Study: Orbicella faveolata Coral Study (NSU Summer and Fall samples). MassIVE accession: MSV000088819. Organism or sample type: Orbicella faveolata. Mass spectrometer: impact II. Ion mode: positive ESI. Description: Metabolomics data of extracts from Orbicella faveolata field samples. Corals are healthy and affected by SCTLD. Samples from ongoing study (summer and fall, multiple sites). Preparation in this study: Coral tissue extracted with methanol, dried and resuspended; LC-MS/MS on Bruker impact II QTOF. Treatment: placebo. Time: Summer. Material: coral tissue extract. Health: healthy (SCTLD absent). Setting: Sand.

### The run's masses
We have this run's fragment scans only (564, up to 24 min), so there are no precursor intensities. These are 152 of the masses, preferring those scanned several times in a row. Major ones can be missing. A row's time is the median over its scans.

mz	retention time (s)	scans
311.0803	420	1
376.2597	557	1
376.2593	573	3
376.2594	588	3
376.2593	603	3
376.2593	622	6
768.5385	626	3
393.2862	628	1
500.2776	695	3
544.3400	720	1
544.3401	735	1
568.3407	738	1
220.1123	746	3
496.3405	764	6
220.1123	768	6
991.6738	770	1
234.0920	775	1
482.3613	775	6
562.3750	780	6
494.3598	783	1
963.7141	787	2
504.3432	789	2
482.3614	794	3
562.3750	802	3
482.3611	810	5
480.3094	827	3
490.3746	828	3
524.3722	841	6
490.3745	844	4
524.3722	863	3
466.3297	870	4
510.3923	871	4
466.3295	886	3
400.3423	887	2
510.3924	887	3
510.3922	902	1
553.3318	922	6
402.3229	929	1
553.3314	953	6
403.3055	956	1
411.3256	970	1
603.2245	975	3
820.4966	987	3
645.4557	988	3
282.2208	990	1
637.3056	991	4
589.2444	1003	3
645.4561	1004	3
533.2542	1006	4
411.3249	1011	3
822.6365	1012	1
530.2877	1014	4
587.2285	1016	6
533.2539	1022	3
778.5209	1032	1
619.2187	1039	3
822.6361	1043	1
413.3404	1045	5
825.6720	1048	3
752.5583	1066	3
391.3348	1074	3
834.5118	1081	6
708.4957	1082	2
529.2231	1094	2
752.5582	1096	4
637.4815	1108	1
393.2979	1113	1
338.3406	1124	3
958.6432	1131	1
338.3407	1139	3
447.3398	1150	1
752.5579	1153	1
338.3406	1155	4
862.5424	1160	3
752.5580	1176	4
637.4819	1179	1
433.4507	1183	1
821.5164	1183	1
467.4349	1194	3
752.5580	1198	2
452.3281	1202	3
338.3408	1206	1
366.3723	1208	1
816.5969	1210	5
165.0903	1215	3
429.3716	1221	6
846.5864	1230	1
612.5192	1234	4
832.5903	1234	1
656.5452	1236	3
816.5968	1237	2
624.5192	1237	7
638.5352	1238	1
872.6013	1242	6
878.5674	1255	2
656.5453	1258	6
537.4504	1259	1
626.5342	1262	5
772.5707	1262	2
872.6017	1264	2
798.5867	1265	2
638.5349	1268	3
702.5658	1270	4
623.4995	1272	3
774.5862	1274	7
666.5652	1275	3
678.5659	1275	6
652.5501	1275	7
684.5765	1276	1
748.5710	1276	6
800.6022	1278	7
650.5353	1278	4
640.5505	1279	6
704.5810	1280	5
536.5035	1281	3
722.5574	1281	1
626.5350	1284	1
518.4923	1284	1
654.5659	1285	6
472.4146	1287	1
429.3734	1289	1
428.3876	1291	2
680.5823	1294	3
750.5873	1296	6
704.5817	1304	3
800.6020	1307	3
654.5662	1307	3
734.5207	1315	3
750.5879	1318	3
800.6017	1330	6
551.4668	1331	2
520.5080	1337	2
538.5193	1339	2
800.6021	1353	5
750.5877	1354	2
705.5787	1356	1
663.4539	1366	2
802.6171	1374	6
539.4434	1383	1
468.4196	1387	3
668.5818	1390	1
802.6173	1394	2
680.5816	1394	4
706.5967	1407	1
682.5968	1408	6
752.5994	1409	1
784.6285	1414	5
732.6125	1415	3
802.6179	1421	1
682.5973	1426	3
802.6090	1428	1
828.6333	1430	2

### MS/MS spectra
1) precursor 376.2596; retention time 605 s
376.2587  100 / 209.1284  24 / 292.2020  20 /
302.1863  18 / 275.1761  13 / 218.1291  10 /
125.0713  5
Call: [M+H]+ of C21H33N3O3; best candidate, uncertain: CC(C)(C)C(=O)Nc1cc(NC(=O)C(C)(C)C)cc(NC(=O)C(C)(C)C)c1. Confidence 0.68. Likely class: Benzene and substituted derivatives.
Assigned peaks: 125.0713 C6H9N2O+; 209.1284 C11H17N2O2+ loss of C10H17NO; 218.1291 C12H16N3O+ loss of C9H18O2; 275.1761 C16H23N2O2+ loss of C5H11NO; 292.2020 C16H26N3O2+ loss of C5H8O; 302.1863 C17H24N3O2+ loss of C4H10O; 376.2587 precursor
Candidates for C21H33N3O3 [M+H]+, with the chance of each: CC(C)(C)C(=O)Nc1cc(NC(=O)C(C)(C)C)cc(NC(=O)C(C)(C)C)c1, p=0.68; other, p=0.32

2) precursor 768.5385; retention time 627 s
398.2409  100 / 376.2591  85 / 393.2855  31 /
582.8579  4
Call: [2M+NH4]+ of C21H33N3O3; best candidate, uncertain: CC(C)(C)C(=O)Nc1cc(NC(=O)C(C)(C)C)cc(NC(=O)C(C)(C)C)c1. Confidence 0.55. Likely class: Benzene and substituted derivatives. This ion alone may not settle the call.
Assigned peaks: 376.2591 C21H34N3O3+; 398.2409 C18H32N5O5+

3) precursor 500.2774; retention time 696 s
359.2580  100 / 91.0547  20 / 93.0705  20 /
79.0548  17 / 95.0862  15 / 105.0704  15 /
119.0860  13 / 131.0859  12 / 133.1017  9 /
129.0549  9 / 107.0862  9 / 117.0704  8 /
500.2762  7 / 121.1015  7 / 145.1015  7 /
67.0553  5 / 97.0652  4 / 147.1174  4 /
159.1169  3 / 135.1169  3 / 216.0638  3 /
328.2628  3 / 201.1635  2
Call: [M+H]+ of LPE 20:5, C25H42NO7P (rule-based lipid annotation).
Assigned peaks: 67.0553 C5H7+; 79.0548 C6H7+; 91.0547 C7H7+; 93.0705 C7H9+; 95.0862 C7H11+; 105.0704 C8H9+; 107.0862 C8H11+; 117.0704 C9H9+; 119.0860 C9H11+; 121.1015 C9H13+; 129.0549 C6H9O3+; 131.0859 C10H11+; 133.1017 C10H13+; 145.1015 C11H13+; 359.2580 C23H35O3+ loss of C2H8NO4P; 500.2762 precursor

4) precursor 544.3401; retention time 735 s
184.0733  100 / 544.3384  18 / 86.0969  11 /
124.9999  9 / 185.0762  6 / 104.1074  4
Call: Fragments are those of a lysophosphatidylcholine. Mass fits LPC 20:4, C28H50NO7P, as [M+H]+.
Assigned peaks: 86.0969 C5H12N+; 124.9999 C2H6O4P+; 184.0733 C5H15NO4P+; 544.3384 precursor

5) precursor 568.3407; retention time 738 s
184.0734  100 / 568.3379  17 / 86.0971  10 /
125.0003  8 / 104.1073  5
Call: [M+H]+ of LPC 22:6, C30H50NO7P (rule-based lipid annotation). Double-bond position and branching are not determined.
Assigned peaks: 86.0971 C5H12N+; 104.1073 C5H14NO+; 125.0003 C2H6O4P+; 184.0734 C5H15NO4P+; 568.3379 precursor

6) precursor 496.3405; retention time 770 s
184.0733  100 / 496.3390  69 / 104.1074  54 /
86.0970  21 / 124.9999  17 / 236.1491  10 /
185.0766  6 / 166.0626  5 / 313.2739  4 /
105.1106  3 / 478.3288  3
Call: [M+H]+ of LPC 16:0, C24H50NO7P (rule-based lipid annotation).
Assigned peaks: 86.0970 C5H12N+; 104.1074 C5H14NO+; 124.9999 C2H6O4P+; 166.0626 C5H13NO3P+; 184.0733 C5H15NO4P+; 496.3390 precursor

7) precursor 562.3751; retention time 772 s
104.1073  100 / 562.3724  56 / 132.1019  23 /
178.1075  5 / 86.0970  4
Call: [M+H]+ of C32H51NO7; a weak lead is LDGCC 22:6, CCC=CCC=CCC=CCC=CCC=CCC=CCCC(=O)OCC(O)COC(OCC[N+](C)(C)C)C(=O)[O-] or something close to it. Confidence 0.67. Likely class: Glycerolipids.
Assigned peaks: 104.1073 C5H14NO+; 132.1019 C6H14NO2+; 178.1075 C7H16NO4+; 562.3724 precursor

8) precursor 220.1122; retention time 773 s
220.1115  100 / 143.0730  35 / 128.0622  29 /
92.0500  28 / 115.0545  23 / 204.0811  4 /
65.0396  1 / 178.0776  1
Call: Likely N-phenyl-2H-naphthalen-1-imine, C1=Cc2ccccc2C(=Nc2ccccc2)C1 (C16H13N, [M+H]+). Confidence 0.72. Likely class: Naphthalenes.
Assigned peaks: 65.0396 C5H5+ loss of C11H9N; 92.0500 C6H6N+ loss of C10H8; 115.0545 C9H7+ loss of C7H7N; 128.0622 C10H8+•; 143.0730 C10H9N+•; 204.0811 C15H10N+ loss of CH4; 220.1115 precursor
Candidates for C16H13N [M+H]+, with the chance of each: N-phenyl-2H-naphthalen-1-imine, C1=Cc2ccccc2C(=Nc2ccccc2)C1, p=0.72; N-phenyl-1H-naphthalen-2-imine, C1=Cc2ccccc2CC1=Nc1ccccc1, p=0.06; other, p=0.22

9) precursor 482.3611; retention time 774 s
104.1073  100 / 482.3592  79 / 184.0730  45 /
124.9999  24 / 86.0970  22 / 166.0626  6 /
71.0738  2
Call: [M+H]+ of LPC O-16:0, C24H52NO6P; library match, given at the level the spectrum supports. (ether lysophosphatidylcholine).
Assigned peaks: 86.0970 C5H12N+; 104.1073 C5H14NO+; 124.9999 C2H6O4P+; 166.0626 C5H13NO3P+; 184.0730 C5H15NO4P+; 482.3592 precursor

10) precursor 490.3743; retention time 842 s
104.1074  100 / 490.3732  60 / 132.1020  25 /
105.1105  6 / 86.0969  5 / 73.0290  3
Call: [M+H]+ of C26H51NO7; probably LDGCC 16:0, CCCCCCCCCCCCCCCC(=O)OCC(O)COC(OCC[N+](C)(C)C)C(=O)[O-] or a near isomer. Confidence 0.84.
Assigned peaks: 86.0969 C5H12N+; 104.1074 C5H14NO+; 132.1020 C6H14NO2+; 490.3732 precursor

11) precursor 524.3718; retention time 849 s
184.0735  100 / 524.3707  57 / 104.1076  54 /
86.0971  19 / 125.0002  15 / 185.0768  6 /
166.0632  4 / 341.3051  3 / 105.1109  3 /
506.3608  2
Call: Fragments are those of a lysophosphatidylcholine. Mass fits LPC 18:0, C26H54NO7P, as [M+H]+. Branching and the place of the chain on the backbone are not determined.
Assigned peaks: 86.0971 C5H12N+; 104.1076 C5H14NO+; 125.0002 C2H6O4P+; 166.0632 C5H13NO3P+; 184.0735 C5H15NO4P+; 524.3707 precursor

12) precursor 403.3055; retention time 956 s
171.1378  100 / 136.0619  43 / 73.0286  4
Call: [M+H]+ of C22H42O6; a weak lead is Triethylene glycol bis(2-ethylhexanoate), CCCCC(CC)C(=O)OCCOCCOCCOC(=O)C(CC)CCCC or something close to it. This scan alone may not settle the call. Confidence 0.52.
Assigned peaks: 171.1378 C10H19O2+
Candidates for C22H42O6 [M+H]+, with the chance of each: Triethylene glycol bis(2-ethylhexanoate), CCCCC(CC)C(=O)OCCOCCOCCOC(=O)C(CC)CCCC, p=0.27; CCCCC(CC)C(=O)OC(C)OCCOC(C)OC(=O)C(CC)CCCC, p=0.04; other, p=0.69

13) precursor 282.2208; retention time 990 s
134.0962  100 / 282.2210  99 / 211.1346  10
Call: Likely DBDPA, CC(C)(C)c1ccc(Nc2ccc(C(C)(C)C)cc2)cc1 (C20H27N, [M+H]+). Confidence 0.77. Likely class: Benzene and substituted derivatives.
Assigned peaks: 134.0962 C9H12N+ loss of C11H16; 211.1346 C15H17N+•; 282.2210 precursor
Candidates for C20H27N [M+H]+, with the chance of each: DBDPA, CC(C)(C)c1ccc(Nc2ccc(C(C)(C)C)cc2)cc1, p=0.77; N-phenyl-4-(2,4,4-trimethylpentan-2-yl)aniline, CC(C)(C)CC(C)(C)c1ccc(Nc2ccccc2)cc1, p=0.18; other, p=0.05

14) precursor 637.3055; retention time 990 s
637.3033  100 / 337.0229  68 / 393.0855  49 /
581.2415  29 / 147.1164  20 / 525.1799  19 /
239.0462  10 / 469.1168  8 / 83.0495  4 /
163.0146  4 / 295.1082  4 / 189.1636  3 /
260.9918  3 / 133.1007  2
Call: [M+H]+ of C33H50O8P2; best candidate, uncertain: CC(C)(C)c1ccc(OP2(=O)OCC3(CO2)COP(=O)(Oc2ccc(C(C)(C)C)cc2C(C)(C)C)OC3)c(C(C)(C)C)c1. Confidence 0.64.
Assigned peaks: 83.0495 C5H7O+; 147.1164 C11H15+; 163.0146 C5H8O4P+; 393.0855 C15H23O8P2+; 469.1168 C21H27O8P2+ loss of C12H24; 525.1799 C25H35O8P2+ loss of C8H16; 581.2415 C29H43O8P2+ loss of C4H8; 637.3033 precursor
Candidates for C33H50O8P2 [M+H]+, with the chance of each: CC(C)(C)c1ccc(OP2(=O)OCC3(CO2)COP(=O)(Oc2ccc(C(C)(C)C)cc2C(C)(C)C)OC3)c(C(C)(C)C)c1, p=0.64; other, p=0.36

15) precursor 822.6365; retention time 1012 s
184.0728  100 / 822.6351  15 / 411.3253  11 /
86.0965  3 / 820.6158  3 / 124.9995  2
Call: Lipid: PC O-40:5 (C48H88NO7P, [M+H]+).
Assigned peaks: 184.0728 C5H15NO4P+; 822.6351 precursor

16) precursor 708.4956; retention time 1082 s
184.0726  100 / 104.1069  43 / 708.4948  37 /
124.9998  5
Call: A weak lead: LPC 32:6, C40H70NO7P, [M+H]+. Confidence 0.67.
Assigned peaks: 104.1069 C5H14NO+; 124.9998 C2H6O4P+; 184.0726 C5H15NO4P+; 708.4948 precursor

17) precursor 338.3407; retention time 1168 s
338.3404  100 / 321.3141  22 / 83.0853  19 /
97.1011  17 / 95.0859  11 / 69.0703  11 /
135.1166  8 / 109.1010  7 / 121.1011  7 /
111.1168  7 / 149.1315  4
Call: C22H43NO, [M+H]+: FA 22:1 amide or an isomer (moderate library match). (fatty acid amide).
Assigned peaks: 69.0703 C5H9+; 83.0853 C6H11+; 95.0859 C7H11+; 97.1011 C7H13+; 109.1010 C8H13+; 111.1168 C8H15+; 121.1011 C9H13+; 135.1166 C10H15+; 149.1315 C11H17+; 321.3141 C22H41O+ loss of NH3; 338.3404 precursor

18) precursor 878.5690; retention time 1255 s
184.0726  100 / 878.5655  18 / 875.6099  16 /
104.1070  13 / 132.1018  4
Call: Likely the lipid PC 44:12 (C52H80NO8P, [M+H]+). Confidence 0.74.
Assigned peaks: 104.1070 C5H14NO+; 184.0726 C5H15NO4P+; 878.5655 precursor

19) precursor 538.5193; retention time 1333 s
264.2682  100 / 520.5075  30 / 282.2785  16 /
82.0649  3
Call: A weak lead: Cer 34:1;O2, C34H67NO3, [M+H]+. Confidence 0.65.
Assigned peaks: 264.2682 C18H34N+; 282.2785 C18H36NO+; 520.5075 C34H66NO2+ loss of H2O

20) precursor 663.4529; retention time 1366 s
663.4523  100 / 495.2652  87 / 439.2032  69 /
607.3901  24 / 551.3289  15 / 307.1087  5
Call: [M+H]+ of C42H63O4P; a weak lead is Tris(2,4-di-tert-butylphenyl)phosphate, CC(C)(C)c1ccc(OP(=O)(Oc2ccc(C(C)(C)C)cc2C(C)(C)C)Oc2ccc(C(C)(C)C)cc2C(C)(C)C)c(C(C)(C)C)c1 or something close to it. Confidence 0.53. Likely class: Organic phosphoric acids and derivatives.
Assigned peaks: 307.1087 C16H20O4P+; 439.2032 C26H32O4P+; 495.2652 C30H40O4P+ loss of C12H24; 551.3289 C34H48O4P+ loss of C8H16; 607.3901 C38H56O4P+ loss of C4H8; 663.4523 precursor
Candidates for C42H63O4P [M+H]+, with the chance of each: Tris(2,4-di-tert-butylphenyl)phosphate, CC(C)(C)c1ccc(OP(=O)(Oc2ccc(C(C)(C)C)cc2C(C)(C)C)Oc2ccc(C(C)(C)C)cc2C(C)(C)C)c(C(C)(C)C)c1, p=0.35; bis(2,3-ditert-butylphenyl) (4-octylphenyl) phosphate, CCCCCCCCc1ccc(OP(=O)(Oc2cccc(C(C)(C)C)c2C(C)(C)C)Oc2cccc(C(C)(C)C)c2C(C)(C)C)cc1, p=0.04; CC(C)(C)c1cc(OP(=O)(Oc2ccc(C(C)(C)C)cc2C(C)(C)C)Oc2ccc(C(C)(C)C)cc2C(C)(C)C)cc(C(C)(C)C)c1, p=0.04; tris(2,5-ditert-butylphenyl) phosphate, CC(C)(C)c1ccc(C(C)(C)C)c(OP(=O)(Oc2cc(C(C)(C)C)ccc2C(C)(C)C)Oc2cc(C(C)(C)C)ccc2C(C)(C)C)c1, p=0.03; tris(2,6-ditert-butylphenyl) phosphate, CC(C)(C)c1cccc(C(C)(C)C)c1OP(=O)(Oc1c(C(C)(C)C)cccc1C(C)(C)C)Oc1c(C(C)(C)C)cccc1C(C)(C)C, p=0.03; other, p=0.51

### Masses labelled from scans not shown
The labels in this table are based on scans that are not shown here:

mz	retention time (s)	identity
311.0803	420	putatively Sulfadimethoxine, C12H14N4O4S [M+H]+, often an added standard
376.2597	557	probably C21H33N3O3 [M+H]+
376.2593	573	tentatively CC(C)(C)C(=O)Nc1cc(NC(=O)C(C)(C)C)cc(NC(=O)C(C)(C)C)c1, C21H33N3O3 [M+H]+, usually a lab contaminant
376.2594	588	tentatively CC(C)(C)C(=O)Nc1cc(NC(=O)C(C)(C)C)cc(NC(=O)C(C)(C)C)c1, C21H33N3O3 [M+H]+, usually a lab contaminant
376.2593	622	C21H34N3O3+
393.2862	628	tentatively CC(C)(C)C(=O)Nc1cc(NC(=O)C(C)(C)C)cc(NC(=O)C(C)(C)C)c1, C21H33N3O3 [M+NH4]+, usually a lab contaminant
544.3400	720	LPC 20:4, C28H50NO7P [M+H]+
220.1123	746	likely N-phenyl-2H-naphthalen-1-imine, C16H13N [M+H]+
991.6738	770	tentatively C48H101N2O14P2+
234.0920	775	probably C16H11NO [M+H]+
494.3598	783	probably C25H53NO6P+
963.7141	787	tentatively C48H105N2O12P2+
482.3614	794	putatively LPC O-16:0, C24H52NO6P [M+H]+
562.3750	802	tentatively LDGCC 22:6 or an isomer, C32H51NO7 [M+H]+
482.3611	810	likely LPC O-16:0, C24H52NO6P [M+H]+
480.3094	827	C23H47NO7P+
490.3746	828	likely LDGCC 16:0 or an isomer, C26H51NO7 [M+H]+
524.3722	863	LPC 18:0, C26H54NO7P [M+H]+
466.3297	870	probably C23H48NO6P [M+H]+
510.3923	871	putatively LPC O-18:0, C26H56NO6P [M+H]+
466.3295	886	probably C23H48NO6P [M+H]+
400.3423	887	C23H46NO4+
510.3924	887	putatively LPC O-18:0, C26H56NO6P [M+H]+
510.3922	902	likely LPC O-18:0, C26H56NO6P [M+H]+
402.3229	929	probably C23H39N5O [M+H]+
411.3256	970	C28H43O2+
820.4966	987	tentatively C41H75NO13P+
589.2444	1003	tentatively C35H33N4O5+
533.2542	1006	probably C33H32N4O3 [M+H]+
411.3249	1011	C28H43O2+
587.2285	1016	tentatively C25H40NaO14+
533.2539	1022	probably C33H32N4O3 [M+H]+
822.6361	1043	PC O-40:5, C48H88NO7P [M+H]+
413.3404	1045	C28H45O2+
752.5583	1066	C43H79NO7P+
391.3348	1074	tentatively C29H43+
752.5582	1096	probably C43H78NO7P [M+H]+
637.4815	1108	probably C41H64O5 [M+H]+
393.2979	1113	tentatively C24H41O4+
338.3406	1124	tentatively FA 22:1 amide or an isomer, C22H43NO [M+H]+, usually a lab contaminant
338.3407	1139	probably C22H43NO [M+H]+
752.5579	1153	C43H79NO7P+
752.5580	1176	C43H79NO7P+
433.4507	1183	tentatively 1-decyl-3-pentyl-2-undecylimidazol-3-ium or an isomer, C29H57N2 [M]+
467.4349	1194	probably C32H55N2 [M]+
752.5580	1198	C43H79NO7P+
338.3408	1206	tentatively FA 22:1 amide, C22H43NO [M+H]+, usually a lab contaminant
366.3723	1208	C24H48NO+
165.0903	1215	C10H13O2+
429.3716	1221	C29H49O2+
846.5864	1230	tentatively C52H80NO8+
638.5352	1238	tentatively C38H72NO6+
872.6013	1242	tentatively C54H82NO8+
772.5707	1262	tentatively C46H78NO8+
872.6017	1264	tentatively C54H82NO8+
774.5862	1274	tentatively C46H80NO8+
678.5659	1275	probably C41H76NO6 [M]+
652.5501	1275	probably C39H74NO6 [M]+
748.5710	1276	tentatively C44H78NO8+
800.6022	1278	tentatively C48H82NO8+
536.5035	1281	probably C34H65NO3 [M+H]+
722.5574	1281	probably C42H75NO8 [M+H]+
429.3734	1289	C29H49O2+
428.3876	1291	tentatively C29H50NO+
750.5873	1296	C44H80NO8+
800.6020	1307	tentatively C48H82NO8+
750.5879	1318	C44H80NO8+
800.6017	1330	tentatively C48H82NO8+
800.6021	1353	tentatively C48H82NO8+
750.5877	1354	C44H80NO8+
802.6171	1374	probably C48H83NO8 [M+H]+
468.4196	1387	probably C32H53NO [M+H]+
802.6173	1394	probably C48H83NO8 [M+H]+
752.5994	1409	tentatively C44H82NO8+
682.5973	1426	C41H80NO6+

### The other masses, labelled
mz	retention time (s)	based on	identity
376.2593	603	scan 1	tentatively CC(C)(C)C(=O)Nc1cc(NC(=O)C(C)(C)C)cc(NC(=O)C(C)(C)C)c1, C21H33N3O3 [M+H]+, usually a lab contaminant
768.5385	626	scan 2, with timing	probably [2M+NH4]+ of the molecule that gives 393.2862 (C21H33N3O3), usually a lab contaminant
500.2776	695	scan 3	LPE 20:5, C25H42NO7P [M+H]+
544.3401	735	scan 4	LPC 20:4, C28H50NO7P [M+H]+
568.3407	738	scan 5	LPC 22:6, C30H50NO7P [M+H]+
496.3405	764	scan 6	LPC 16:0, C24H50NO7P [M+H]+
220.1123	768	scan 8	likely N-phenyl-2H-naphthalen-1-imine, C16H13N [M+H]+
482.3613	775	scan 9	putatively LPC O-16:0, C24H52NO6P [M+H]+
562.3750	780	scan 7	tentatively LDGCC 22:6 or an isomer, C32H51NO7 [M+H]+
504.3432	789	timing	probably [M+Na]+ of the molecule that gives 482.3614 (putatively LPC O-16:0)
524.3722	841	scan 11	LPC 18:0, C26H54NO7P [M+H]+
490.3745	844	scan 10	likely LDGCC 16:0 or an isomer, C26H51NO7 [M+H]+
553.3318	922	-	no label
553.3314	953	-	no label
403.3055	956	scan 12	tentatively Triethylene glycol bis(2-ethylhexanoate) or an isomer, C22H42O6 [M+H]+, usually a lab contaminant
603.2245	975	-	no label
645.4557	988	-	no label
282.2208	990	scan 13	likely DBDPA, C20H27N [M+H]+, usually a lab contaminant
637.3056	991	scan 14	tentatively CC(C)(C)c1ccc(OP2(=O)OCC3(CO2)COP(=O)(Oc2ccc(C(C)(C)C)cc2C(C)(C)C)OC3)c(C(C)(C)C)c1, C33H50O8P2 [M+H]+, usually a lab contaminant
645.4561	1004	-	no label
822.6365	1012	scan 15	PC O-40:5, C48H88NO7P [M+H]+
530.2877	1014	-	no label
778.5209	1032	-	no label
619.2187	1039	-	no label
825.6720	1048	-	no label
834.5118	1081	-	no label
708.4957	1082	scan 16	tentatively LPC 32:6, C40H70NO7P [M+H]+
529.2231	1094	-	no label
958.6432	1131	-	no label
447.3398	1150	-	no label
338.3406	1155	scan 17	tentatively FA 22:1 amide or an isomer, C22H43NO [M+H]+, usually a lab contaminant
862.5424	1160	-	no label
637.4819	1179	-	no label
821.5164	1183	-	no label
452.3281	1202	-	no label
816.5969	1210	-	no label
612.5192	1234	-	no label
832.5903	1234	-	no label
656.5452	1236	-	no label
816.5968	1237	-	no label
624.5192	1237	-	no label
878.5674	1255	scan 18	likely PC 44:12, C52H80NO8P [M+H]+
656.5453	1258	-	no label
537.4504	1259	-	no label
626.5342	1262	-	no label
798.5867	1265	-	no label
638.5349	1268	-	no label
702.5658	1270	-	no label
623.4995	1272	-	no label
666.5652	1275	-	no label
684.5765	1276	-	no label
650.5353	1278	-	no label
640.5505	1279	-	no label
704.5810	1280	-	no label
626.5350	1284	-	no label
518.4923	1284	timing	probably [M+H-H2O]+ of the molecule that gives 536.5035 (C34H65NO3)
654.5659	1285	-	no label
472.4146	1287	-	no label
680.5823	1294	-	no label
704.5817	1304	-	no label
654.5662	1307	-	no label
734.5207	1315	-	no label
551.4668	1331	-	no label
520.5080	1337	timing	probably [M+H-H2O]+ of the molecule that gives 538.5193 (tentatively Cer 34:1;O2)
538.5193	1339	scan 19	tentatively Cer 34:1;O2, C34H67NO3 [M+H]+
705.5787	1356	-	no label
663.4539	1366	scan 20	tentatively Tris(2,4-di-tert-butylphenyl)phosphate or an isomer, C42H63O4P [M+H]+, usually a lab contaminant
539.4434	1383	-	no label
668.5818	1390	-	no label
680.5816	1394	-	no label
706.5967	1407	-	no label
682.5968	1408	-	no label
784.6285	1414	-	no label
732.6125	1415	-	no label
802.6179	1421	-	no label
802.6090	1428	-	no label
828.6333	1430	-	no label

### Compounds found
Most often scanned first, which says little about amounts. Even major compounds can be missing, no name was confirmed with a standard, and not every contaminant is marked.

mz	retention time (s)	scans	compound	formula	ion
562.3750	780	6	tentatively LDGCC 22:6 or an isomer	C32H51NO7	[M+H]+
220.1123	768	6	likely N-phenyl-2H-naphthalen-1-imine	C16H13N	[M+H]+
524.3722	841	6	LPC 18:0	C26H54NO7P	[M+H]+
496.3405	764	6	LPC 16:0	C24H50NO7P	[M+H]+
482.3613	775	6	putatively LPC O-16:0	C24H52NO6P	[M+H]+
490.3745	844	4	likely LDGCC 16:0 or an isomer	C26H51NO7	[M+H]+
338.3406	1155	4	tentatively FA 22:1 amide or an isomer, usually a lab contaminant	C22H43NO	[M+H]+
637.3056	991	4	tentatively CC(C)(C)c1ccc(OP2(=O)OCC3(CO2)COP(=O)(Oc2ccc(C(C)(C)C)cc2C(C)(C)C)OC3)c(C(C)(C)C)c1, usually a lab contaminant	C33H50O8P2	[M+H]+
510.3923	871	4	putatively LPC O-18:0	C26H56NO6P	[M+H]+
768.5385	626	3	tentatively CC(C)(C)C(=O)Nc1cc(NC(=O)C(C)(C)C)cc(NC(=O)C(C)(C)C)c1, usually a lab contaminant	C21H33N3O3	probably [2M+NH4]+
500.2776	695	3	LPE 20:5	C25H42NO7P	[M+H]+
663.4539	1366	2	tentatively Tris(2,4-di-tert-butylphenyl)phosphate or an isomer, usually a lab contaminant	C42H63O4P	[M+H]+
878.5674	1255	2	likely PC 44:12	C52H80NO8P	[M+H]+
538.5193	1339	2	tentatively Cer 34:1;O2	C34H67NO3	[M+H]+
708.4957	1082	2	tentatively LPC 32:6	C40H70NO7P	[M+H]+
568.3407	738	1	LPC 22:6	C30H50NO7P	[M+H]+
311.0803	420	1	putatively Sulfadimethoxine, often an added standard	C12H14N4O4S	[M+H]+
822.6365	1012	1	PC O-40:5	C48H88NO7P	[M+H]+
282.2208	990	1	likely DBDPA, usually a lab contaminant	C20H27N	[M+H]+
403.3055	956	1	tentatively Triethylene glycol bis(2-ethylhexanoate) or an isomer, usually a lab contaminant	C22H42O6	[M+H]+
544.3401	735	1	LPC 20:4	C28H50NO7P	[M+H]+
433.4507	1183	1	tentatively 1-decyl-3-pentyl-2-undecylimidazol-3-ium or an isomer	C29H57N2	[M]+